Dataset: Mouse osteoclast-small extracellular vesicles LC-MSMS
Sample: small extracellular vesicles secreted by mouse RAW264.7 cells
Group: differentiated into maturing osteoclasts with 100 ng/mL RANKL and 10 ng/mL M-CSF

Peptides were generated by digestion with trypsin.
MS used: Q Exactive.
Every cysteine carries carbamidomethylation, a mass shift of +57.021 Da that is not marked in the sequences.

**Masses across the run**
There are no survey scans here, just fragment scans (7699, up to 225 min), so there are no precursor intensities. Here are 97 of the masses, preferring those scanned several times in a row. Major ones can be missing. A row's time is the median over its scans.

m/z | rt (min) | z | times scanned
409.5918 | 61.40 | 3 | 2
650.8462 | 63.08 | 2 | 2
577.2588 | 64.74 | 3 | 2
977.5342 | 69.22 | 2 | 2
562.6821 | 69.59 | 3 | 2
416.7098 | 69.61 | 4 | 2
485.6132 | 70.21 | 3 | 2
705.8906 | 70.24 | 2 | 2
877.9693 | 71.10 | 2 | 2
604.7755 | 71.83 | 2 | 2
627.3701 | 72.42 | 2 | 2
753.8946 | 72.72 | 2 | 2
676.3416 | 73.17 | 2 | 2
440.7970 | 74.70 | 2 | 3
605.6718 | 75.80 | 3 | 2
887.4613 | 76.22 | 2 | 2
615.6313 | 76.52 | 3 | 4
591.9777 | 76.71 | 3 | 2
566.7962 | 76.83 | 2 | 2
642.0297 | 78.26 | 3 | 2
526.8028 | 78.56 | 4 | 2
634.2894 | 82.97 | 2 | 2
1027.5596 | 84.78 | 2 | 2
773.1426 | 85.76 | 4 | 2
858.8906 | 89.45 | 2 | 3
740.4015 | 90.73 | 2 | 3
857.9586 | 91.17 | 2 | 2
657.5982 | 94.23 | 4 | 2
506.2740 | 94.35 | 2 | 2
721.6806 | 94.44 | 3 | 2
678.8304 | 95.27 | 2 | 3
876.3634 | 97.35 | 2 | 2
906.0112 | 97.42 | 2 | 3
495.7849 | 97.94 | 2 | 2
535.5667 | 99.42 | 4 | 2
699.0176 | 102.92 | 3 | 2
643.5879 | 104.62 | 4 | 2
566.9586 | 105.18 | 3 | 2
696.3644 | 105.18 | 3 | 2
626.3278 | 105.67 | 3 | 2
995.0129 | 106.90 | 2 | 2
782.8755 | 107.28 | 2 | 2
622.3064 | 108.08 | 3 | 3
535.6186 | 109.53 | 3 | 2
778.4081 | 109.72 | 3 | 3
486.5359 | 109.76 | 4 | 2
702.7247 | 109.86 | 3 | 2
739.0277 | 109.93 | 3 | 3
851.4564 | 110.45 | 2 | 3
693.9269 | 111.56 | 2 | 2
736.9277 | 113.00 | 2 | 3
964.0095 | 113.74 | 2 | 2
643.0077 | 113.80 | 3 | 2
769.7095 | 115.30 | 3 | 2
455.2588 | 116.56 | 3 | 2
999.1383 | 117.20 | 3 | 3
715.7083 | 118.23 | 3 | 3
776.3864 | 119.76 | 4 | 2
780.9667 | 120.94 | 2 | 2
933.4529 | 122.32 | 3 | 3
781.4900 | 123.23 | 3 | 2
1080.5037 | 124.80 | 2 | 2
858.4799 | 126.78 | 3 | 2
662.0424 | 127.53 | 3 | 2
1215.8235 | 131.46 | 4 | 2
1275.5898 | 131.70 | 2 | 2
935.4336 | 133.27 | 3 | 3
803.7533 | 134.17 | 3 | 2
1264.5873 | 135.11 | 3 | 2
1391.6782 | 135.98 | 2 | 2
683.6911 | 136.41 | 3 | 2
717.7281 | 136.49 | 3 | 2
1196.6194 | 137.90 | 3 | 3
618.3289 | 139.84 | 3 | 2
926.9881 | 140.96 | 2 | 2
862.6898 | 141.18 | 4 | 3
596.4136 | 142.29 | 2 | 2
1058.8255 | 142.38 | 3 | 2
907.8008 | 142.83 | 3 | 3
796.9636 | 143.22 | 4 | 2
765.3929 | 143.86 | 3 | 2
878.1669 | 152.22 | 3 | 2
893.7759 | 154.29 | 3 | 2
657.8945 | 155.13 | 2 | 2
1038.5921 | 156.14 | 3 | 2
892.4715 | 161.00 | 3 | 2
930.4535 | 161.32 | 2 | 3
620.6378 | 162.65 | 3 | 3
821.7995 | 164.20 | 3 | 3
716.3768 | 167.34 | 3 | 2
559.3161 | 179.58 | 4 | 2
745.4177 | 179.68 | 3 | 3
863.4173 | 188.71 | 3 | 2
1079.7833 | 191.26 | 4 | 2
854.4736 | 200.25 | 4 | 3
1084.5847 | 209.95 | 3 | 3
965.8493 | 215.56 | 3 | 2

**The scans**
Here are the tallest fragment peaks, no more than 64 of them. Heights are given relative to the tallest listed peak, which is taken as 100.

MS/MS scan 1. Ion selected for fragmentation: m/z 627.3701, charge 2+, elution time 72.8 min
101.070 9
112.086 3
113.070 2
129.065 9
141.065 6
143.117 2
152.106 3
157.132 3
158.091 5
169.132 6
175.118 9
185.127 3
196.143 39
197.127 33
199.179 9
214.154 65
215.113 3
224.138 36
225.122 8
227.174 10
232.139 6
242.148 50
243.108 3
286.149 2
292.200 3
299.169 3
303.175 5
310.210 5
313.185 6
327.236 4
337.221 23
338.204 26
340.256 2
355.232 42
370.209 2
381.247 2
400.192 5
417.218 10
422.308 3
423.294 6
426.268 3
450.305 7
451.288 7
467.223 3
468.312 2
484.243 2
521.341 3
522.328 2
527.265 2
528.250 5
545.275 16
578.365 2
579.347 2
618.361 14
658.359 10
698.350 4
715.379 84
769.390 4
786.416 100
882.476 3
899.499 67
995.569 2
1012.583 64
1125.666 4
Peptide: QLLLAGLQNAGR
Posterior probability: 99%
Close rivals: nothing close
Fragment ions:
786.42 → y8+
715.38 → y7+
899.50 → y9+
214.15 → a2+
1012.58 → y10+
242.15 → b2+
355.23 → b3+
224.14 → b2-H2O+
338.20 → b3-NH3+
337.22 → b3-H2O+
545.28 → y5+
618.36 → prec-H2O++
417.22 → y4+
658.36 → y6+
227.17 → LL internal
199.18 → LL-CO internal
175.12 → y1+
101.07 → a1+
129.07 → AG internal
225.12 → b2-NH3+
450.31 → b4-H2O+
451.29 → b4-NH3+
232.14 → y2+
158.09 → y1-NH3+
303.18 → y3+
528.25 → y5-NH3+
400.19 → y4-NH3+
1125.67 → y11+
769.39 → y8-NH3+
327.24 → a3+
698.35 → y7-NH3+
185.13 → LA internal
215.11 → y2-NH3+
521.34 → b5-H2O+
157.13 → LA-CO internal
243.11 → QN internal
299.17 → GLQ internal
112.09 → immonium R-NH3
882.48 → y9-NH3+
522.33 → b5-NH3+
468.31 → b4+
370.21 → AGLQ internal
579.35 → b6-NH3+
340.26 → LLL internal
578.37 → b6-H2O+
286.15 → y3-NH3+

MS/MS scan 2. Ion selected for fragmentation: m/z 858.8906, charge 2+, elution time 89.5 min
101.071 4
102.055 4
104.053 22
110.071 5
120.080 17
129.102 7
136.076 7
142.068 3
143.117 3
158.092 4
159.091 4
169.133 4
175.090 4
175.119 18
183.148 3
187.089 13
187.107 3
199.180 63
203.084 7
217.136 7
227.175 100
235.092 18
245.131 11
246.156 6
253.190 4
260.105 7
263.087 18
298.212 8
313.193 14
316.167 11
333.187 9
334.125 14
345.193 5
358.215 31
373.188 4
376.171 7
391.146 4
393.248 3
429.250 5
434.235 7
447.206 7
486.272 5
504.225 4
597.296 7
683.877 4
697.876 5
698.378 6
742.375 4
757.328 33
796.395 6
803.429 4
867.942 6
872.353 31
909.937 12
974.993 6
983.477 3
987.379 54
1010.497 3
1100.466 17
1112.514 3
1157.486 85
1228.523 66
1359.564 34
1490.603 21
Peptide: LLMMAGIDDCYTSAR
Posterior probability: 99%
Close rivals: nothing close
Fragment ions:
227.18 → b2+
1157.49 → y10+
1228.52 → y11+
199.18 → a2+
987.38 → y8+
1359.56 → y12+
757.33 → y6+
872.35 → y7+
358.22 → b3+
104.05 → immonium M
1490.60 → y13+
175.12 → y1+
235.09 → MM-CO internal
263.09 → MM internal
1100.47 → y9+
334.13 → MMA internal
245.13 → LM internal
333.19 → y3+
434.24 → y4+
203.08 → MA internal
376.17 → LMM internal
260.11 → MAG internal
597.30 → y5+
447.21 → LMMA internal
136.08 → immonium Y
217.14 → LM-CO internal
246.16 → y2+
175.09 → MA-CO internal
373.19 → MAGI internal
391.15 → MMAG internal
158.09 → y1-NH3+

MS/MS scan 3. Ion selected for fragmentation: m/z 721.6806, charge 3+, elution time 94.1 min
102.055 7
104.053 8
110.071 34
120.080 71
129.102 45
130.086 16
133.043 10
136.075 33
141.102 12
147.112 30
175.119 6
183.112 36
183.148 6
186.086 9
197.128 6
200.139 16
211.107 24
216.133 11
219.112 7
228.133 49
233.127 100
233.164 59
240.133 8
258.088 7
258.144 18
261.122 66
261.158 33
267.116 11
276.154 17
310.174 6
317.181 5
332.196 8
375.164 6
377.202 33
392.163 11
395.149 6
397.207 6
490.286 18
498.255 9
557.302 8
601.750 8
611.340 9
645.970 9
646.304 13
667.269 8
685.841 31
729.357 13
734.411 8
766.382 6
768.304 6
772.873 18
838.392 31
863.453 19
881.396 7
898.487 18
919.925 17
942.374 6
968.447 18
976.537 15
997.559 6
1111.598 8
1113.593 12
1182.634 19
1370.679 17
Peptide: INPYMSSPCHIEMILTEK
Posterior probability: 99%
Close rivals: nothing close
Fragment ions:
233.13 → PY-CO internal
261.12 → PY internal
228.13 → b2+
129.10 → y1-H2O+
110.07 → immonium H
136.08 → immonium Y
377.20 → y3+
685.84 → y11++
838.39 → y14++
147.11 → y1+
211.11 → b2-NH3+
863.45 → y7+
490.29 → y4+
772.87 → y13++
968.45 → y16++
258.14 → y2-H2O+
919.93 → y15++
1370.68 → y11+
276.15 → y2+
130.09 → y1-NH3+
200.14 → a2+
976.54 → y8+
729.36 → y12++
646.30 → y16+++ 13C
1113.59 → y9+
392.16 → PYM internal
133.04 → immonium C(cam)
645.97 → y16+++
734.41 → y6+
104.05 → immonium M
557.30 → y9++
102.06 → immonium E
258.09 → PC internal
395.15 → PCH internal
375.16 → NPY internal

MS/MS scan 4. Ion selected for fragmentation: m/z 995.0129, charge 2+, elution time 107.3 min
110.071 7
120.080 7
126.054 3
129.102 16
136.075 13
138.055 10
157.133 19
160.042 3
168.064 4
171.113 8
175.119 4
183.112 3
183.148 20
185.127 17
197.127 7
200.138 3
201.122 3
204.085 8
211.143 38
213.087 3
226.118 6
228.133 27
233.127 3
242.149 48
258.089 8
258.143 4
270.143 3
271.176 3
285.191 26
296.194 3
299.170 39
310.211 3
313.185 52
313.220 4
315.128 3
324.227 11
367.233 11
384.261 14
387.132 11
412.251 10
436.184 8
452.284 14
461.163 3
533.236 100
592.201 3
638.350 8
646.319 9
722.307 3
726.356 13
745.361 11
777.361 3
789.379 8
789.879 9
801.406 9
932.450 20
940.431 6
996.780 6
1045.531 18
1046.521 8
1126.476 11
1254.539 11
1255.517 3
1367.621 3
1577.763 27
Peptide: AIGAVPLIQGEYMIPCEK
Posterior probability: 99%
Close rivals: nothing close
Fragment ions:
533.24 → y4+
313.19 → b4+
242.15 → b3+
299.17 → IQG internal
211.14 → PL internal
1577.76 → y13+
228.13 → GAV internal
285.19 → a4+
183.15 → PL-CO internal
157.13 → a2+
185.13 → b2+
129.10 → y1-H2O+
384.26 → a5+
452.28 → PLIQ internal
136.08 → immonium Y
1126.48 → y9+
1254.54 → y10+
324.23 → PLI internal
387.13 → PCE internal
412.25 → b5+
789.88 → y13++ 13C
646.32 → y5+
258.09 → PC internal
789.38 → y13++
638.35 → PLIQGE internal
436.18 → y3+
171.11 → IG internal
197.13 → VP internal
940.43 → y7+
258.14 → y2-H2O+
315.13 → QGE internal
777.36 → y6+
1367.62 → y11+
310.21 → VPL internal

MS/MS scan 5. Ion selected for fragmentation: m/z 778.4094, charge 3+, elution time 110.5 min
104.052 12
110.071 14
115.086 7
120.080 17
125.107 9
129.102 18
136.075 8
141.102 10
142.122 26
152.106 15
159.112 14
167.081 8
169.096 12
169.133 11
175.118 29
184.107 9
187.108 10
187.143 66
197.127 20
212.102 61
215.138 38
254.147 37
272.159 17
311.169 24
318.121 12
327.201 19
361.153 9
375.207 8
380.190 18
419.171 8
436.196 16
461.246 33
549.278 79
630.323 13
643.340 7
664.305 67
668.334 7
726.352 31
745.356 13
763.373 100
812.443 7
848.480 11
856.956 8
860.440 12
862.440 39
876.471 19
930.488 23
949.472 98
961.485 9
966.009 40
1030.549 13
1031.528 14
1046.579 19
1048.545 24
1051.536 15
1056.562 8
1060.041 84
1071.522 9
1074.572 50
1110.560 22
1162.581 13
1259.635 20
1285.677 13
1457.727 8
Peptide: LTGMAFRVPTPNVSVVDLTCR
Posterior probability: 99%
Close rivals: nothing close
Fragment ions:
763.37 → y6+
949.47 → y8+
1060.04 → y19++
549.28 → y4+
664.31 → y5+
187.14 → a2+
212.10 → PN internal
1074.57 → b10+
966.01 → y17++
862.44 → y7+
215.14 → b2+
254.15 → b3-H2O+
175.12 → y1+
1048.55 → y9+
311.17 → PNV internal
930.49 → y16++
1110.56 → y20++
1259.64 → y11+
197.13 → b2-H2O+
876.47 → b8+
1046.58 → a10+
272.16 → b3+
120.08 → immonium F
436.20 → y3+
1031.53 → y18++
159.11 → VS-CO internal
1285.68 → b12+
630.32 → y11++
1162.58 → y10+
745.36 → y6-H2O+
318.12 → y2-NH3+
104.05 → immonium M
169.10 → VS-H2O internal
848.48 → a8+
187.11 → VS internal
184.11 → PN-CO internal
361.15 → TGMA internal
1056.56 → b10-H2O+
1457.73 → y13+
419.17 → y3-NH3+
856.96 → y15++
643.34 → b12++

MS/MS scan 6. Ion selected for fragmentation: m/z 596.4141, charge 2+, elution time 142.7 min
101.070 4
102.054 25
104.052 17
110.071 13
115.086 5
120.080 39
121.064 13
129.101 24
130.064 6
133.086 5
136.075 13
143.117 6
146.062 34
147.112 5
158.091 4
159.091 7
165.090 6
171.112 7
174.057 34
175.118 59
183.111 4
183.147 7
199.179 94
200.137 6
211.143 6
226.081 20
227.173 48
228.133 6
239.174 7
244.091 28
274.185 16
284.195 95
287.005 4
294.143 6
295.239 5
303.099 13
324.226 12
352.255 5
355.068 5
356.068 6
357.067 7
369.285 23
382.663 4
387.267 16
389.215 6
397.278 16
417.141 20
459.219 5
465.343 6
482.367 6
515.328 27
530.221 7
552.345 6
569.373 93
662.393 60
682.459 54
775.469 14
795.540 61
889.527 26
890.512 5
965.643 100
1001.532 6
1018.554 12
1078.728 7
Peptide: LLGLLLPLLAR
Posterior probability: 99%
Close rivals: nothing close
Fragment ions:
965.64 → y9+
284.20 → b3+
199.18 → a2+
569.37 → y5+
795.54 → y7+
175.12 → y1+
682.46 → y6+
227.17 → b2+
369.29 → a4+
397.28 → b4+
324.23 → LLP internal
183.15 → LP-CO internal
1078.73 → y10+
171.11 → LG internal
211.14 → LP internal
143.12 → LG-CO internal
552.35 → y5-NH3+
158.09 → y1-NH3+

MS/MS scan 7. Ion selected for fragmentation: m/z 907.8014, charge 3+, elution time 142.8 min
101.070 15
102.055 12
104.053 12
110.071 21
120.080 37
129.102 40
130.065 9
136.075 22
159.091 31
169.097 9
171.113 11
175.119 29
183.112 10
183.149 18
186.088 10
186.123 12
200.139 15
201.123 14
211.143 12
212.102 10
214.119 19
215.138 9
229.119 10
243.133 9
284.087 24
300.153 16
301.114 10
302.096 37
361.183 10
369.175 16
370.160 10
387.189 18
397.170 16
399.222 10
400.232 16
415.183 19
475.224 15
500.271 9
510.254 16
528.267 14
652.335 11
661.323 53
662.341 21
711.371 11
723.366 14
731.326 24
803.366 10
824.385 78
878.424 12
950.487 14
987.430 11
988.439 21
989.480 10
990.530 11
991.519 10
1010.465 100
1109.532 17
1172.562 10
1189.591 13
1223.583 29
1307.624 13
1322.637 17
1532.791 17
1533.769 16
Peptide: EGDLLFTVAKDPIVNVWYSVNGER
Posterior probability: 99%
Close rivals: nothing close
Fragment ions:
1010.47 → y8+
824.39 → y7+
661.32 → y6+
120.08 → immonium F
302.10 → b3+
159.09 → immonium W
1223.58 → y10+
175.12 → y1+
284.09 → b3-H2O+
136.08 → immonium Y
214.12 → VN internal
415.18 → b4+
183.15 → PI-CO internal
387.19 → a4+
1532.79 → y13+
1322.64 → y11+
1109.53 → y9+
397.17 → b4-H2O+
510.25 → b5-H2O+
475.22 → y4+
200.14 → AK internal
201.12 → TV internal
528.27 → b5+
1189.59 → b11+
102.06 → a1+
186.12 → VN-CO internal
211.14 → PI internal
171.11 → VA internal
399.22 → GDLL internal
229.12 → DL internal
183.11 → TV-H2O internal
1172.56 → b11-NH3+
361.18 → y3+
301.11 → NGE internal
500.27 → a5+

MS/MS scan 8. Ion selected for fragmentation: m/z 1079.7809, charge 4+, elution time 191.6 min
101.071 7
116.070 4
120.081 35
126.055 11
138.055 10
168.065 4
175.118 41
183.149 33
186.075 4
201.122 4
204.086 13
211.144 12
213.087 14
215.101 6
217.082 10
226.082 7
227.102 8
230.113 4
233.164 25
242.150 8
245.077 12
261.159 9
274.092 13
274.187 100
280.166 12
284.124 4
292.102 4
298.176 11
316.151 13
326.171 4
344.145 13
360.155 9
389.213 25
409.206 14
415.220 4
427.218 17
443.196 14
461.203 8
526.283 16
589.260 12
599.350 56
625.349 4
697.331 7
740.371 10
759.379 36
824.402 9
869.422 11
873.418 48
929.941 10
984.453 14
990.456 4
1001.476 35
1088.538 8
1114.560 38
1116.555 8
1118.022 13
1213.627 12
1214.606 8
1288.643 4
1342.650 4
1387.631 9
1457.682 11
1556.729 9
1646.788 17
Peptide: FLGPEIFFHPEFANPDFTQPISEVVDEVIQNCPIDVR
Posterior probability: 90%
Close rivals: nothing close
Fragment ions:
274.19 → y2+
599.35 → y5+
873.42 → y7+
175.12 → y1+
1114.56 → y9+
759.38 → y6+
1001.48 → y8+
120.08 → immonium F
183.15 → PI-CO internal
233.16 → a2+
389.21 → y3+
427.22 → PISE internal
1646.79 → b14+
526.28 → PISEV internal
984.45 → y8-NH3+
213.09 → PD internal
1118.02 → b19++
316.15 → SEV internal
344.15 → VDE internal
245.08 → DE internal
211.14 → PI internal
589.26 → PDFTQ internal
1213.63 → y10+
280.17 → PIS-H2O internal
1457.68 → y12+
298.18 → PIS internal
929.94 → b16++
217.08 → SE internal
261.16 → b2+
360.16 → PDF internal
242.15 → IQ internal
227.10 → PE internal
1088.54 → b9+
461.20 → PDFT internal
101.07 → immonium Q
215.10 → VD internal
625.35 → PISEVV internal
230.11 → TQ internal
326.17 → PID internal
284.12 → GPE internal
201.12 → IS internal
1342.65 → y11+

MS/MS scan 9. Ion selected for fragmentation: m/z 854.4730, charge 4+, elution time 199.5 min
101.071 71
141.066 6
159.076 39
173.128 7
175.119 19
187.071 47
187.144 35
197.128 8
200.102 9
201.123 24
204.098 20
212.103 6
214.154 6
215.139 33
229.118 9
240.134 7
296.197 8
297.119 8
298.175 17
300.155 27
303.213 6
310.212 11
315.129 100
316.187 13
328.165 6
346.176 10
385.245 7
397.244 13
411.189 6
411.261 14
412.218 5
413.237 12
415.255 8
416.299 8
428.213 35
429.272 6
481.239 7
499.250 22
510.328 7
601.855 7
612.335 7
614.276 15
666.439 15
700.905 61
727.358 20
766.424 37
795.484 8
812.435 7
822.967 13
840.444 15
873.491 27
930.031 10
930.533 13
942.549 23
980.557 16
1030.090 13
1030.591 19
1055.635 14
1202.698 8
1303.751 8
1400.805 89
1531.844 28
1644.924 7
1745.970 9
Peptide: DAQIADILSTAGTVVTITIMPTFIFEHIIKR
Posterior probability: 99%
Close rivals: nothing close
Fragment ions:
315.13 → b3+
1400.81 → y11+
101.07 → immonium Q
700.91 → y11++
187.07 → b2+
159.08 → a2+
766.42 → y12++
428.21 → b4+
187.14 → TI-CO internal
215.14 → TI internal
1531.84 → y12+
300.16 → IAD internal
873.49 → y14++
201.12 → LS internal
942.55 → y7+
499.25 → b5+
727.36 → b7+
1030.59 → y17++ 13C
175.12 → y1+
298.18 → TIT-H2O internal
980.56 → y16++
614.28 → b6+
666.44 → y5+
840.44 → b8+
1055.64 → y8+
1030.09 → y17++
930.53 → y15++ 13C
822.97 → y13++
316.19 → TIT internal
413.24 → IADI internal
346.18 → TIM internal
930.03 → y15++
200.10 → AQ internal
229.12 → DI internal
1745.97 → y14+
297.12 → b3-H2O+
197.13 → TI-H2O internal
795.48 → y6+
415.26 → ILST internal
1202.70 → y9+
1303.75 → y10+
416.30 → y3+
1644.92 → y13+
173.13 → LS-CO internal
481.24 → b5-H2O+
601.86 → y9++
411.19 → b4-NH3+
303.21 → y2+
429.27 → TITI internal

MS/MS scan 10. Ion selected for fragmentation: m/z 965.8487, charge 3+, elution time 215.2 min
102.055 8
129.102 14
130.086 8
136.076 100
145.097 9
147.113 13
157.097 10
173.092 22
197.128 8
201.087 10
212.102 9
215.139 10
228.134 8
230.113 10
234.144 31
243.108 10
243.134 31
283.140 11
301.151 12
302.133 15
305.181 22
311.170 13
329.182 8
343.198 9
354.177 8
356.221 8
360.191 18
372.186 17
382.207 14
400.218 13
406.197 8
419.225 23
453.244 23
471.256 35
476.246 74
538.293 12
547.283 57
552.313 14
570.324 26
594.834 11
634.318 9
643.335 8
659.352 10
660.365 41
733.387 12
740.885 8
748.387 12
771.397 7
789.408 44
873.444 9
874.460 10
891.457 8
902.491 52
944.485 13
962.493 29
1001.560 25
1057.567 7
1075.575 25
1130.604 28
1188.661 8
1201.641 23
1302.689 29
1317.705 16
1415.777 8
Peptide: VGATAAVYSAAILEYLTAEVLELAGNASK
Posterior probability: 99%
Close rivals: nothing close
Fragment ions:
136.08 → immonium Y
476.25 → y5+
547.28 → y6+
902.49 → y9+
789.41 → y8+
660.37 → y7+
471.26 → b6+
243.13 → LE internal
234.14 → y2+
1302.69 → y13+
962.49 → b11+
1130.60 → y11+
570.32 → b7+
1075.58 → b12+
1001.56 → y10+
453.24 → b6-H2O+
1201.64 → y12+
419.23 → y4+
173.09 → AT internal
305.18 → y3+
1317.71 → b14+
302.13 → TAE internal
552.31 → b7-H2O+
129.10 → a2+
382.21 → b5-H2O+
147.11 → y1+
311.17 → b4-H2O+
944.49 → b11-H2O+
400.22 → b5+
733.39 → b8+
301.15 → GATA internal
157.10 → b2+
243.11 → AGN internal
230.11 → y5-NH3++
215.14 → LT internal
201.09 → AE internal
343.20 → TAAV internal
145.10 → AT-CO internal
873.44 → b10-H2O+
329.18 → b4+
228.13 → b3+
643.34 → y7-NH3+
891.46 → b10+
130.09 → y1-NH3+
1188.66 → b13+
197.13 → LT-H2O internal
1415.78 → y14+
406.20 → LEY internal
102.06 → immonium E
771.40 → y8-H2O+
1057.57 → b12-H2O+

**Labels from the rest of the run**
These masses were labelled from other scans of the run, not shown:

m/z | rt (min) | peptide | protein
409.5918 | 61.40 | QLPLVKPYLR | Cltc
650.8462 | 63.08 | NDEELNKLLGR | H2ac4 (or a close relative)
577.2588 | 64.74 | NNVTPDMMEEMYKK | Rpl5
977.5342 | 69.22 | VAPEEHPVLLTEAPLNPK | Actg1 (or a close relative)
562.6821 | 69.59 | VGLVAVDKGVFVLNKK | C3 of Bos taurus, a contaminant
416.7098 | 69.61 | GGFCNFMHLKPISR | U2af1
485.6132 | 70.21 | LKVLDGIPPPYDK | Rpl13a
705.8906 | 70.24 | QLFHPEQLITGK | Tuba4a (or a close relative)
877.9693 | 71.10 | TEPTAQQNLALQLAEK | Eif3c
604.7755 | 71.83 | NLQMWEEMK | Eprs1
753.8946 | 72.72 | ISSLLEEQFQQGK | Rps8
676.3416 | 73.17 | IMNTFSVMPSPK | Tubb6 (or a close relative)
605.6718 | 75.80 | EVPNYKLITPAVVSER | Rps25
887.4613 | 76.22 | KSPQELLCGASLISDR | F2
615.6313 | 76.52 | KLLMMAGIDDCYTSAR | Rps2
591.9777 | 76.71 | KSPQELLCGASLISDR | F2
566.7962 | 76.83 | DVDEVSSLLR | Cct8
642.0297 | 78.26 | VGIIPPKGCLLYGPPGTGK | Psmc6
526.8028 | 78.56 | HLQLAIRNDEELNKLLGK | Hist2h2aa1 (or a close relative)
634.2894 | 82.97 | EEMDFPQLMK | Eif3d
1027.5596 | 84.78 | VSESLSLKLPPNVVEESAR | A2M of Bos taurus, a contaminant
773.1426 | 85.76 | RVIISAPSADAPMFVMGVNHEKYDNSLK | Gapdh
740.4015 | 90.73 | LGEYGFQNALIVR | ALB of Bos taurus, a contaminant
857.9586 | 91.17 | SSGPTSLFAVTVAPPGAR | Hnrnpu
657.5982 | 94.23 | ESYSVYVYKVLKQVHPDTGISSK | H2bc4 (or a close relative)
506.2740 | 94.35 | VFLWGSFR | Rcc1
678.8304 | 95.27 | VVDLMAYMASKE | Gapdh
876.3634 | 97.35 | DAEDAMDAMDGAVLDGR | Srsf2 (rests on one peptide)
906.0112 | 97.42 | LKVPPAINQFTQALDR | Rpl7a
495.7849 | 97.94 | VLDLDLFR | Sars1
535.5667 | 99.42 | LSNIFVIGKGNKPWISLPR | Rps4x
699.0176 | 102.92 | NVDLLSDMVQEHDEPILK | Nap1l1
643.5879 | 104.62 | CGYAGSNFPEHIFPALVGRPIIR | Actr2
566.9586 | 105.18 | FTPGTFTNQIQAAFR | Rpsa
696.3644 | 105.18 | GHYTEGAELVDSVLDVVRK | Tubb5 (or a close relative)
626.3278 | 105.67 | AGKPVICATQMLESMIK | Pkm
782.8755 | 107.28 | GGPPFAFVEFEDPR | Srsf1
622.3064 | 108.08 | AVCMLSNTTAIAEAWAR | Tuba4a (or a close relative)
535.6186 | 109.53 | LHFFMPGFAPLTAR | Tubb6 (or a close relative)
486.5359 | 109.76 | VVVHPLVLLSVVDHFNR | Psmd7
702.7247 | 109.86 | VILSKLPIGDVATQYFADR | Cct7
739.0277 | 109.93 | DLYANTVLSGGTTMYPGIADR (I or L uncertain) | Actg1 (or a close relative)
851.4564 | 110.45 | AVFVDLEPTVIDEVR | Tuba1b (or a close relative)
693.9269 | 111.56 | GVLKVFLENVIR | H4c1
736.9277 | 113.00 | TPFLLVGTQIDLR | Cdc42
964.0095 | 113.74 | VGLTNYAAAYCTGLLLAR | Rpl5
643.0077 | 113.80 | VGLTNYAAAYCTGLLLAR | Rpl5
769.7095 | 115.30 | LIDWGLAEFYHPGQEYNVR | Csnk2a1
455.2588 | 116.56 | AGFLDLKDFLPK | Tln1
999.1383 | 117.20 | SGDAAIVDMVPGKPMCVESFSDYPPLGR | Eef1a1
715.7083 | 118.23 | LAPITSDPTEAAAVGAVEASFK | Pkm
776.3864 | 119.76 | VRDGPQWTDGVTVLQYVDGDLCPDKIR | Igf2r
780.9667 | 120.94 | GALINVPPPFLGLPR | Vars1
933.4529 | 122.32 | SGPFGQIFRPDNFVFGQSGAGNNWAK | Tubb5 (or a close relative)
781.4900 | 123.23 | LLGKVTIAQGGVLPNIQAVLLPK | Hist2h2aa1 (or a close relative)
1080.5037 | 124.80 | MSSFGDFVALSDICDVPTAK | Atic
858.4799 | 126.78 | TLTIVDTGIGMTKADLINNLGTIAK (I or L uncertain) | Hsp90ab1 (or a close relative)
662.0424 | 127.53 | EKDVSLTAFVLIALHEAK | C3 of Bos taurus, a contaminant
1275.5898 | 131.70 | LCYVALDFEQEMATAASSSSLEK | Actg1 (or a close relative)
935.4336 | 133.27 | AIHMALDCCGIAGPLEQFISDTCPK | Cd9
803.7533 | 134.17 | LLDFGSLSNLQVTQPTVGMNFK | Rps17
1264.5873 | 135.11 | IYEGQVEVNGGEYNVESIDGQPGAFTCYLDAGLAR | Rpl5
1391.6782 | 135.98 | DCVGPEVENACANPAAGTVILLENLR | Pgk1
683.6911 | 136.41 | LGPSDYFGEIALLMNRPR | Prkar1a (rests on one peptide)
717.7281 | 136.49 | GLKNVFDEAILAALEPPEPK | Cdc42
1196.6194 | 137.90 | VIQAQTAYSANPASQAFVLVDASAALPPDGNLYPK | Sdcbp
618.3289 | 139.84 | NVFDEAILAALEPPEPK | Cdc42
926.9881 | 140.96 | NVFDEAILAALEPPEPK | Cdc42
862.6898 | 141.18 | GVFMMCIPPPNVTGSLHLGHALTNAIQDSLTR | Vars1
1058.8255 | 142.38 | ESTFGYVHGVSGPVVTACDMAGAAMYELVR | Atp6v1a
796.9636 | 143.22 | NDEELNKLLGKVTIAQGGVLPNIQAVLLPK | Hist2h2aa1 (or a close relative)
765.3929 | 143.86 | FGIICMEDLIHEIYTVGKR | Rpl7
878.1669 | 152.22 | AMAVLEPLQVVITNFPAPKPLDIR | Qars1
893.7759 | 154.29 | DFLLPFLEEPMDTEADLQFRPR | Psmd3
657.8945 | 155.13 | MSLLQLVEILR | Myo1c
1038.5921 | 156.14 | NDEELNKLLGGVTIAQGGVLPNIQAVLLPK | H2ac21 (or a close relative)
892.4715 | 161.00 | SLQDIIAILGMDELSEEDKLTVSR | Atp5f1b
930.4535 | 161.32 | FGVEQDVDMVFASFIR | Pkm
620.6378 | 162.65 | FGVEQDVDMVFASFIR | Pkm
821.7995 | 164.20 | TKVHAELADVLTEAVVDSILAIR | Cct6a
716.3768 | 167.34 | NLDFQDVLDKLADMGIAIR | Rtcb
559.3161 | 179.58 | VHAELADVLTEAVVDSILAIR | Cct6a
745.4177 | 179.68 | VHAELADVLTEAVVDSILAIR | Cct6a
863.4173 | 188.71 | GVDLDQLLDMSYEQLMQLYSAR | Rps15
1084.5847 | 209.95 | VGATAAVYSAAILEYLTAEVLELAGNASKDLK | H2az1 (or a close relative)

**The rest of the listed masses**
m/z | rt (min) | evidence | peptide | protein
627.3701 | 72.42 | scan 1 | QLLLAGLQNAGR | gag-pro-pol
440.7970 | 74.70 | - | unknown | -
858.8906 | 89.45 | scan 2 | LLMMAGIDDCYTSAR | Rps2
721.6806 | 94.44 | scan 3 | INPYMSSPCHIEMILTEK | Rpl17
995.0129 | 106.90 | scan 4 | AIGAVPLIQGEYMIPCEK | Ctsd
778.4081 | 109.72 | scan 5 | LTGMAFRVPTPNVSVVDLTCR | Gapdh (or a close relative)
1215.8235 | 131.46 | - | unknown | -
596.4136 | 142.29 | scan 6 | LLGLLLPLLAR | Ipo4
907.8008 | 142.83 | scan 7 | EGDLLFTVAKDPIVNVWYSVNGER | Eif3i
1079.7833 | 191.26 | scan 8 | FLGPEIFFHPEFANPDFTQPISEVVDEVIQNCPIDVR | Actr3
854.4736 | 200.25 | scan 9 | DAQIADILSTAGTVVTITIMPTFIFEHIIKR | Sdcbp
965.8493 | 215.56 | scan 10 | VGATAAVYSAAILEYLTAEVLELAGNASK | H2az1 (or a close relative)

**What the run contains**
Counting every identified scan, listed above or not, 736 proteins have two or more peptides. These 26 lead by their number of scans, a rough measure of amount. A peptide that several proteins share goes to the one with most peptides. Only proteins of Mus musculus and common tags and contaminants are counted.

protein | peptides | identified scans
Pyruvate kinase PKM (Pkm, P52480) | 38 | 127
Talin-1 (Tln1, P26039) | 50 | 98
Heat shock cognate 71 kDa protein (Hspa8, P63017) | 34 | 88
Histone H2B type 1-C/E/G (H2bc4, Q6ZWY9) (or a close relative) | 10 | 83
Clathrin heavy chain 1 (Cltc, Q68FD5) | 40 | 80
Tubulin alpha-4A chain (Tuba4a, P68368) | 26 | 71
Tubulin beta-5 chain (Tubb5, P99024) | 24 | 71
Programmed cell death 6-interacting protein (Pdcd6ip, Q9WU78) | 26 | 68
Cytoplasmic dynein 1 heavy chain 1 (Dync1h1, Q9JHU4) | 49 | 60
Glyceraldehyde-3-phosphate dehydrogenase (Gapdh, P16858) | 19 | 58
Histone H2A type 1-B (H2ac4, C0HKE1) (or a close relative) | 8 | 57
Elongation factor 2 (Eef2, P58252) | 30 | 53
Valine--tRNA ligase (Vars1, Q9Z1Q9) | 28 | 52
T-complex protein 1 subunit beta (Cct2, P80314) | 20 | 49
Ubiquitin-like modifier-activating enzyme 1 (Uba1, Q02053) | 27 | 48
Myosin-9 (Myh9, Q8VDD5) | 32 | 47
T-complex protein 1 subunit alpha (Tcp1, P11983) | 24 | 44
Phosphoglycerate kinase 1 (Pgk1, P09411) | 20 | 44
Actin, cytoplasmic 2 (Actg1, P63260) (or a close relative) | 13 | 44
Heat shock protein HSP 90-beta (Hsp90ab1, P11499) | 24 | 43
Large ribosomal subunit protein uL4 (Rpl4, Q9D8E6) | 19 | 43
Alpha-enolase (Eno1, P17182) | 17 | 43
Histone H2A.Z (H2az1, P0C0S6) (or a close relative) | 10 | 43
Histone H2A type 2-A (Hist2h2aa1, Q6GSS7) (or a close relative) | 6 | 43
T-complex protein 1 subunit epsilon (Cct5, P80316) | 20 | 42
Small ribosomal subunit protein uS5 (Rps2, P25444) | 13 | 41

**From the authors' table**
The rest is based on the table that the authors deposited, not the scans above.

Protein content of small extracellular vesicles from RANKL-differentiated mouse RAW264.7 osteoclasts (1 to 303 of 607)

RAW264.7 is a mouse macrophage cell line that can be driven to become multinucleated, bone-resorbing osteoclast-like cells by the cytokines RANKL and M-CSF. Small extracellular vesicles released by these maturing osteoclasts were collected from the culture supernatant by stepwise centrifugation, ending with a 100,000 × g pellet, and their proteins were identified by mass spectrometry. The culture medium contained fetal bovine serum, which carries vesicles of its own.

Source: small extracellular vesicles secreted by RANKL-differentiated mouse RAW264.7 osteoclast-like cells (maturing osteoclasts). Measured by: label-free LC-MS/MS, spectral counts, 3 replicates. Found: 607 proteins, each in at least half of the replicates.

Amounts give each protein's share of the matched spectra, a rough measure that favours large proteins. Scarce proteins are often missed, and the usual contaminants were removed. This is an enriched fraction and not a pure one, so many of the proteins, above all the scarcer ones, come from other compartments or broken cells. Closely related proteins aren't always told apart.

* Pyruvate kinase PKM (Pkm); 1.8%
* Heat shock cognate 71 kDa protein (Hspa8); 1.5%
* Programmed cell death 6-interacting protein (Pdcd6ip); 1.5%
* Talin-1 (Tln1); 1.3%
* Actin, cytoplasmic 1 (Actb/Actg1); 1.2%
* Histone H2B type 1-F/J/L (H2bc7/H2bc3/Hist1h2bp); 1.1%
* Large ribosomal subunit protein uL4 (Rpl4); 1.1%
* Clathrin heavy chain 1 (Cltc); 1%
* T-complex protein 1 subunit beta (Cct2); 0.87%
* Glyceraldehyde-3-phosphate dehydrogenase (Gapdh); 0.86%
* Valine--tRNA ligase (Vars1); 0.82%
* Tubulin beta-5 chain (Tubb5); 0.79%
* Histone H2A type 1-B (H2ac4/H2ac25/Hist1h2af/…); 0.76%
* T-complex protein 1 subunit gamma (Cct3); 0.75%
* Small ribosomal subunit protein eS1 (Rps3a); 0.75%
* Elongation factor 2 (Eef2); 0.75%
* Tubulin alpha-4A chain (Tuba4a); 0.73%
* Large ribosomal subunit protein eL8 (Rpl7a); 0.69%
* Lipoprotein lipase (Lpl); 0.68%
* Myosin-9 (Myh9); 0.67%
* Small ribosomal subunit protein uS5 (Rps2); 0.66%
* Alpha-enolase (Eno1); 0.65%
* Small ribosomal subunit protein eS8 (Rps8); 0.63%
* T-complex protein 1 subunit epsilon (Cct5); 0.62%
* T-complex protein 1 subunit delta (Cct4); 0.61%
* Ubiquitin-like modifier-activating enzyme 1 (Uba1); 0.6%
* Tripeptidyl-peptidase 2 (Tpp2); 0.59%
* Histone H1.4 (H1-4); 0.59%
* Phosphoglycerate kinase 1 (Pgk1); 0.57%
* Cytoplasmic dynein 1 heavy chain 1 (Dync1h1); 0.57%
* Large ribosomal subunit protein uL18 (Rpl5); 0.57%
* T-complex protein 1 subunit alpha (Tcp1); 0.57%
* Ubiquitin-ribosomal protein eS31 fusion protein (Rps27a); 0.56%
* Elongation factor 1-alpha 1 (Eef1a1); 0.56%
* Y-box-binding protein 1 (Ybx1); 0.56%
* Heat shock protein HSP 90-beta (Hsp90ab1); 0.55%
* T-complex protein 1 subunit eta (Cct7); 0.55%
* Bifunctional glutamate/proline--tRNA ligase (Eprs1); 0.54%
* T-complex protein 1 subunit theta (Cct8); 0.53%
* Syntenin-1 (Sdcbp); 0.51%
* Immunoglobulin superfamily member 8 (Igsf8); 0.49%
* Small ribosomal subunit protein eS4 (Rps4x); 0.48%
* Serine--tRNA ligase, cytoplasmic (Sars1); 0.47%
* Small ribosomal subunit protein eS6 (Rps6); 0.47%
* Small ribosomal subunit protein uS2 (Rpsa); 0.47%
* Polyadenylate-binding protein 1 (Pabpc1); 0.46%
* Large ribosomal subunit protein eL6 (Rpl6); 0.44%
* Tubulin beta-4B chain (Tubb4b); 0.44%
* Large ribosomal subunit protein uL16 (Rpl10); 0.43%
* EGF-like repeat and discoidin I-like domain-containing protein 3 (Edil3); 0.43%
* Large ribosomal subunit protein uL30 (Rpl7); 0.43%
* Sodium/potassium-transporting ATPase subunit alpha-1 (Atp1a1); 0.42%
* 26S proteasome non-ATPase regulatory subunit 2 (Psmd2); 0.42%
* V-type proton ATPase subunit B, brain isoform (Atp6v1b2); 0.41%
* Small ribosomal subunit protein uS17 (Rps11); 0.41%
* Ras-related protein Rap-1b (Rap1b); 0.41%
* Integrin beta-1 (Itgb1); 0.4%
* Large ribosomal subunit protein eL24 (Rpl24); 0.39%
* Peptidyl-prolyl cis-trans isomerase A (Ppia); 0.39%
* Histone H2A type 2-C (H2ac20/Hist2h2aa1); 0.39%
* 26S proteasome regulatory subunit 7 (Psmc2); 0.39%
* T-complex protein 1 subunit zeta (Cct6a); 0.39%
* Transitional endoplasmic reticulum ATPase (Vcp); 0.37%
* Tubulin alpha-1B chain (Tuba1b); 0.36%
* Small ribosomal subunit protein uS3 (Rps3); 0.36%
* ATP-citrate synthase (Acly); 0.35%
* Small ribosomal subunit protein uS7 (Rps5); 0.35%
* Fatty acid synthase (Fasn); 0.35%
* Histone H4 (H4c1); 0.35%
* Major vault protein (Mvp); 0.35%
* Large ribosomal subunit protein uL3 (Rpl3); 0.35%
* Large ribosomal subunit protein eL14 (Rpl14); 0.34%
* Aminopeptidase N (Anpep); 0.34%
* Heat shock protein HSP 90-alpha (Hsp90aa1); 0.34%
* EH domain-containing protein 1 (Ehd1); 0.34%
* U5 small nuclear ribonucleoprotein 200 kDa helicase (Snrnp200); 0.34%
* Aldehyde dehydrogenase family 16 member A1 (Aldh16a1); 0.34%
* Large ribosomal subunit protein uL22 (Rpl17); 0.34%
* Moesin (Msn); 0.33%
* Asparagine--tRNA ligase, cytoplasmic (Nars1); 0.33%
* Isoleucine--tRNA ligase, cytoplasmic (Iars1); 0.32%
* Cation-dependent mannose-6-phosphate receptor (M6pr); 0.3%
* Filamin-A (Flna); 0.3%
* Phenylalanine--tRNA ligase alpha subunit (Farsa); 0.3%
* Histone H1.1 (H1-1); 0.3%
* Large ribosomal subunit protein eL13 (Rpl13); 0.28%
* Bifunctional purine biosynthesis protein ATIC (Atic); 0.28%
* Elongation factor 1-gamma (Eef1g); 0.28%
* Small ribosomal subunit protein eS19 (Rps19); 0.28%
* RNA-splicing ligase RtcB homolog (Rtcb); 0.28%
* Large ribosomal subunit protein P2 (Rplp2); 0.28%
* Lactadherin (Mfge8); 0.27%
* Eukaryotic translation initiation factor 3 subunit A (Eif3a); 0.27%
* Endophilin-A2 (Sh3gl1); 0.27%
* Prolow-density lipoprotein receptor-related protein 1 (Lrp1); 0.27%
* Tumor necrosis factor alpha-induced protein 3 (Tnfaip3); 0.27%
* Small ribosomal subunit protein eS25 (Rps25); 0.27%
* Coatomer subunit alpha (Copa); 0.26%
* Profilin-1 (Pfn1); 0.26%
* 26S proteasome non-ATPase regulatory subunit 3 (Psmd3); 0.26%
* Copine-8 (Cpne8); 0.26%
* Large ribosomal subunit protein uL2 (Rpl8); 0.26%
* Proline-serine-threonine phosphatase-interacting protein 1 (Pstpip1); 0.26%
* Cell division control protein 42 homolog (Cdc42); 0.26%
* DNA topoisomerase 1 (Top1); 0.25%
* CD44 antigen (Cd44); 0.25%
* Small ribosomal subunit protein uS13 (Rps18); 0.25%
* Actin-related protein 2 (Actr2); 0.25%
* Arginine--tRNA ligase, cytoplasmic (Rars1); 0.25%
* 26S proteasome regulatory subunit 6A (Psmc3); 0.25%
* Large ribosomal subunit protein uL15 (Rpl27a); 0.25%
* Methionine--tRNA ligase, cytoplasmic (Mars1); 0.24%
* H-2 class I histocompatibility antigen, D-D alpha chain (H2-D1); 0.24%
* Histone H2A.Z (H2az1/H2az2); 0.24%
* Small ribosomal subunit protein eS17 (Rps17); 0.24%
* Histone H1.3 (H1-3); 0.24%
* Vimentin (Vim); 0.23%
* Coronin-1A (Coro1a); 0.23%
* Fructose-bisphosphate aldolase A (Aldoa); 0.23%
* 26S proteasome regulatory subunit 10B (Psmc6); 0.23%
* Transforming protein RhoA (Rhoa); 0.23%
* Large ribosomal subunit protein eL15 (Rpl15); 0.23%
* CD9 antigen (Cd9); 0.23%
* Small ribosomal subunit protein uS8 (Rps15a); 0.23%
* Eukaryotic translation initiation factor 3 subunit C (Eif3c); 0.23%
* D-3-phosphoglycerate dehydrogenase (Phgdh); 0.23%
* Integrin alpha-4 (Itga4); 0.23%
* 3-ketoacyl-CoA thiolase A, peroxisomal (Acaa1a); 0.22%
* Small ribosomal subunit protein uS9 (Rps16); 0.22%
* Leucine--tRNA ligase, cytoplasmic (Lars1); 0.22%
* Large ribosomal subunit protein eL36 (Rpl36); 0.22%
* Histone H1.5 (H1-5); 0.21%
* Clathrin light chain A (Clta); 0.21%
* Large ribosomal subunit protein eL18 (Rpl18); 0.2%
* Large ribosomal subunit protein uL13 (Rpl13a); 0.2%
* Neuropilin-2 (Nrp2); 0.2%
* GTP-binding nuclear protein Ran (Ran); 0.2%
* Tryptophan--tRNA ligase, cytoplasmic (Wars1); 0.2%
* Galectin-3 (Lgals3); 0.2%
* Staphylococcal nuclease domain-containing protein 1 (Snd1); 0.2%
* Charged multivesicular body protein 4b (Chmp4b); 0.2%
* Basigin (Bsg); 0.2%
* DnaJ homolog subfamily A member 1 (Dnaja1); 0.19%
* Small ribosomal subunit protein uS11 (Rps14); 0.19%
* Actin-related protein 3 (Actr3); 0.19%
* V-type proton ATPase catalytic subunit A (Atp6v1a); 0.18%
* Eukaryotic translation initiation factor 3 subunit D (Eif3d); 0.18%
* Casein kinase II subunit alpha (Csnk2a1); 0.18%
* Tubulin beta-1 chain (Tubb1); 0.18%
* Integrin beta-2 (Itgb2); 0.18%
* Large ribosomal subunit protein uL1 (Rpl10a); 0.18%
* U1 small nuclear ribonucleoprotein 70 kDa (Snrnp70); 0.18%
* Small ribosomal subunit protein eS12 (Rps12); 0.18%
* Small ribosomal subunit protein RACK1 (Rack1); 0.18%
* Heterochromatin protein 1-binding protein 3 (Hp1bp3); 0.18%
* Serine/threonine-protein phosphatase 2A catalytic subunit alpha isoform (Ppp2ca); 0.18%
* Annexin A1 (Anxa1); 0.18%
* Heat shock 70 kDa protein 4 (Hspa4); 0.17%
* Heterogeneous nuclear ribonucleoprotein U (Hnrnpu); 0.17%
* Probable ATP-dependent RNA helicase DDX5 (Ddx5); 0.17%
* Agrin (Agrn); 0.17%
* Cation-independent mannose-6-phosphate receptor (Igf2r); 0.17%
* Interferon-activable protein 202 (Ifi202); 0.17%
* Pre-mRNA-processing-splicing factor 8 (Prpf8); 0.17%
* 28S rRNA (cytosine-C(5))-methyltransferase (Nop2); 0.17%
* 26S proteasome non-ATPase regulatory subunit 1 (Psmd1); 0.17%
* Cofilin-1 (Cfl1); 0.16%
* Elongation factor 1-delta (Eef1d); 0.16%
* Glucose-6-phosphate 1-dehydrogenase X (G6pdx); 0.16%
* Eukaryotic translation initiation factor 3 subunit I (Eif3i); 0.16%
* S-formylglutathione hydrolase (Esd); 0.16%
* Alanine--tRNA ligase, cytoplasmic (Aars1); 0.16%
* Large ribosomal subunit protein eL33 (Rpl35a); 0.16%
* Secretory carrier-associated membrane protein 3 (Scamp3); 0.16%
* DNA-directed RNA polymerase II subunit RPB1 (Polr2a); 0.16%
* Integrin alpha-5 (Itga5); 0.16%
* Small ribosomal subunit protein uS4 (Rps9); 0.15%
* 116 kDa U5 small nuclear ribonucleoprotein component (Eftud2); 0.15%
* Large ribosomal subunit protein eL27 (Rpl27); 0.15%
* Small ribosomal subunit protein eS7 (Rps7); 0.15%
* Nucleolar protein 56 (Nop56); 0.15%
* Vacuolar protein sorting-associated protein 4B (Vps4b); 0.15%
* Poly(rC)-binding protein 1 (Pcbp1); 0.15%
* Creatine kinase B-type (Ckb); 0.15%
* Nucleosome assembly protein 1-like 1 (Nap1l1); 0.15%
* Nucleophosmin (Npm1); 0.15%
* V-type proton ATPase subunit G 1 (Atp6v1g1); 0.15%
* Large ribosomal subunit protein P1 (Rplp1); 0.15%
* Adenylyl cyclase-associated protein 1 (Cap1); 0.15%
* Interferon-induced transmembrane protein 3 (Ifitm3); 0.15%
* Regulator of chromosome condensation (Rcc1); 0.15%
* 26S proteasome non-ATPase regulatory subunit 6 (Psmd6); 0.15%
* Aspartate--tRNA ligase, cytoplasmic (Dars1); 0.15%
* Phosphoglycerate mutase 1 (Pgam1); 0.14%
* Prelamin-A/C (Lmna); 0.14%
* Ras-related protein Rab-7a (Rab7a); 0.14%
* 14-3-3 protein zeta/delta (Ywhaz); 0.14%
* Progranulin (Grn); 0.14%
* C-1-tetrahydrofolate synthase, cytoplasmic (Mthfd1); 0.14%
* Large ribosomal subunit protein eL20 (Rpl18a); 0.14%
* Adenine phosphoribosyltransferase (Aprt); 0.14%
* Serine/arginine-rich splicing factor 2 (Srsf2); 0.14%
* Protein misato homolog 1 (Msto1); 0.14%
* Splicing factor 3B subunit 1 (Sf3b1); 0.14%
* Glycine--tRNA ligase (Gars1); 0.14%
* N-alpha-acetyltransferase 15, NatA auxiliary subunit (Naa15); 0.14%
* Eukaryotic translation initiation factor 3 subunit B (Eif3b); 0.14%
* Peroxiredoxin-1 (Prdx1); 0.14%
* Large ribosomal subunit protein eL19 (Rpl19); 0.13%
* Macrophage-capping protein (Capg); 0.13%
* Ras-related C3 botulinum toxin substrate 2 (Rac2); 0.13%
* Gelsolin (Gsn); 0.13%
* Scaffold protein ILK (Ilk); 0.13%
* Pigment epithelium-derived factor (Serpinf1); 0.13%
* Tubulin beta-6 chain (Tubb6); 0.13%
* 26S proteasome non-ATPase regulatory subunit 7 (Psmd7); 0.13%
* Adenosine 5'-monophosphoramidase HINT1 (Hint1); 0.13%
* Large ribosomal subunit protein uL14 (Rpl23); 0.13%
* Transmembrane glycoprotein NMB (Gpnmb); 0.13%
* Large ribosomal subunit protein eL28 (Rpl28); 0.13%
* Complement C3 (C3); 0.13%
* DNA-directed RNA polymerase II subunit RPB2 (Polr2b); 0.13%
* Clathrin light chain B (Cltb); 0.13%
* Large ribosomal subunit protein uL10 (Rplp0); 0.13%
* Endoplasmic reticulum chaperone BiP (Hspa5); 0.13%
* Alpha-centractin (Actr1a); 0.13%
* 26S proteasome regulatory subunit 8 (Psmc5); 0.13%
* Large ribosomal subunit protein eL30 (Rpl30); 0.13%
* Myb-binding protein 1A (Mybbp1a); 0.12%
* Cathepsin B (Ctsb); 0.12%
* Amino acid transporter heavy chain SLC3A2 (Slc3a2); 0.12%
* F-actin-capping protein subunit beta (Capzb); 0.12%
* Actin-related protein 2/3 complex subunit 1B (Arpc1b); 0.12%
* Large ribosomal subunit protein uL5 (Rpl11); 0.12%
* Protein RCC2 (Rcc2); 0.12%
* UDP-N-acetylhexosamine pyrophosphorylase-like protein 1 (Uap1l1); 0.12%
* Glutamine--tRNA ligase (Qars1); 0.12%
* Transketolase (Tkt); 0.12%
* Small ribosomal subunit protein uS19 (Rps15); 0.12%
* Cathepsin Z (Ctsz); 0.12%
* Triosephosphate isomerase (Tpi1); 0.12%
* rRNA 2'-O-methyltransferase fibrillarin (Fbl); 0.12%
* Ras GTPase-activating-like protein IQGAP1 (Iqgap1); 0.12%
* Large ribosomal subunit protein uL11 (Rpl12); 0.12%
* Small ribosomal subunit protein eS10 (Rps10); 0.12%
* Aminoacyl tRNA synthase complex-interacting multifunctional protein 1 (Aimp1); 0.12%
* Small ribosomal subunit protein eS28 (Rps28); 0.11%
* Annexin A7 (Anxa7); 0.11%
* Monocyte differentiation antigen CD14 (Cd14); 0.11%
* Clustered mitochondria protein homolog (Cluh); 0.11%
* Tyrosine-protein phosphatase non-receptor type 22 (Ptpn22); 0.11%
* 26S proteasome regulatory subunit 4 (Psmc1); 0.11%
* Myoferlin (Myof); 0.11%
* Vacuolar protein sorting-associated protein 37C (Vps37c); 0.11%
* Probable ATP-dependent RNA helicase DDX17 (Ddx17); 0.11%
* Histone H2AX (H2ax); 0.11%
* Multivesicular body subunit 12A (Mvb12a); 0.11%
* Tumor susceptibility gene 101 protein (Tsg101); 0.11%
* MLV-related proviral Env polyprotein (P10404); 0.11%
* Myosin light polypeptide 6 (Myl6); 0.1%
* RuvB-like 1 (Ruvbl1); 0.1%
* Chloride intracellular channel protein 1 (Clic1); 0.1%
* CD82 antigen (Cd82); 0.1%
* 4-trimethylaminobutyraldehyde dehydrogenase (Aldh9a1); 0.1%
* Transferrin receptor protein 1 (Tfrc); 0.1%
* Macrophage migration inhibitory factor (Mif); 0.1%
* Intercellular adhesion molecule 1 (Icam1); 0.1%
* Tropomyosin alpha-3 chain (Tpm3/Tpm1/Tpm2); 0.1%
* Urokinase-type plasminogen activator (Plau); 0.1%
* Splicing factor U2AF 35 kDa subunit (U2af1); 0.1%
* RNA-binding protein 39 (Rbm39); 0.099%
* Large ribosomal subunit protein uL24 (Rpl26); 0.098%
* Annexin A2 (Anxa2); 0.097%
* Heat shock 70 kDa protein 1B (Hspa1b/Hspa1a); 0.097%
* Elongation factor 1-beta (Eef1b); 0.097%
* Eukaryotic translation elongation factor 1 epsilon-1 (Eef1e1); 0.096%
* Thrombospondin-1 (Thbs1); 0.096%
* Fibronectin (Fn1); 0.095%
* BRISC complex subunit Abraxas 2 (Abraxas2); 0.095%
* Cytoplasmic FMR1-interacting protein 1 (Cyfip1); 0.095%
* Protein arginine N-methyltransferase 5 (Prmt5); 0.094%
* Galectin-3-binding protein (Lgals3bp); 0.093%
* Solute carrier family 2, facilitated glucose transporter member 1 (Slc2a1); 0.091%
* Asparagine synthetase [glutamine-hydrolyzing] (Asns); 0.091%
* Glycylpeptide N-tetradecanoyltransferase 1 (Nmt1); 0.09%
* High affinity cationic amino acid transporter 1 (Slc7a1); 0.09%
* Small ribosomal subunit protein eS26 (Rps26); 0.089%
* Programmed cell death protein 6 (Pdcd6); 0.089%
* Actin-like protein 6A (Actl6a); 0.089%
* Nucleolar protein 58 (Nop58); 0.088%
* EH domain-containing protein 4 (Ehd4); 0.088%
* Cartilage oligomeric matrix protein (Comp); 0.087%
* Casein kinase II subunit beta (Csnk2b); 0.087%
* Ribosomal L1 domain-containing protein 1 (Rsl1d1); 0.086%
* Tetraspanin-4 (Tspan4); 0.086%
* Proliferating cell nuclear antigen (Pcna); 0.086%
* Small ribosomal subunit protein uS10 (Rps20); 0.085%
* ATP-dependent RNA helicase A (Dhx9); 0.085%
* Acidic leucine-rich nuclear phosphoprotein 32 family member E (Anp32e); 0.084%
* Annexin A4 (Anxa4); 0.083%
* Tumor necrosis factor ligand superfamily member 11 (Tnfsf11); 0.083%
* Receptor-type tyrosine-protein phosphatase C (Ptprc); 0.083%
* Serine/arginine-rich splicing factor 3 (Srsf3); 0.082%

Several classic exosome proteins rank near the top: Alix (Pdcd6ip), syntenin-1, the heat shock cognate Hsc70 and the tetraspanin partner Igsf8, along with the vesicle-associated Edil3. Ribosomal proteins, histones and seven of the eight subunits of the CCT chaperonin are also prominent, which is common in 100,000 × g pellets because ribonucleoprotein particles and other material sediment with the vesicles. The database search covered mouse proteins only, so any bovine serum proteins carried over from the medium would not have been recognised as bovine; those with conserved peptides may appear as their mouse counterparts. Values are each protein's share of all spectra in the sample, not absolute amounts.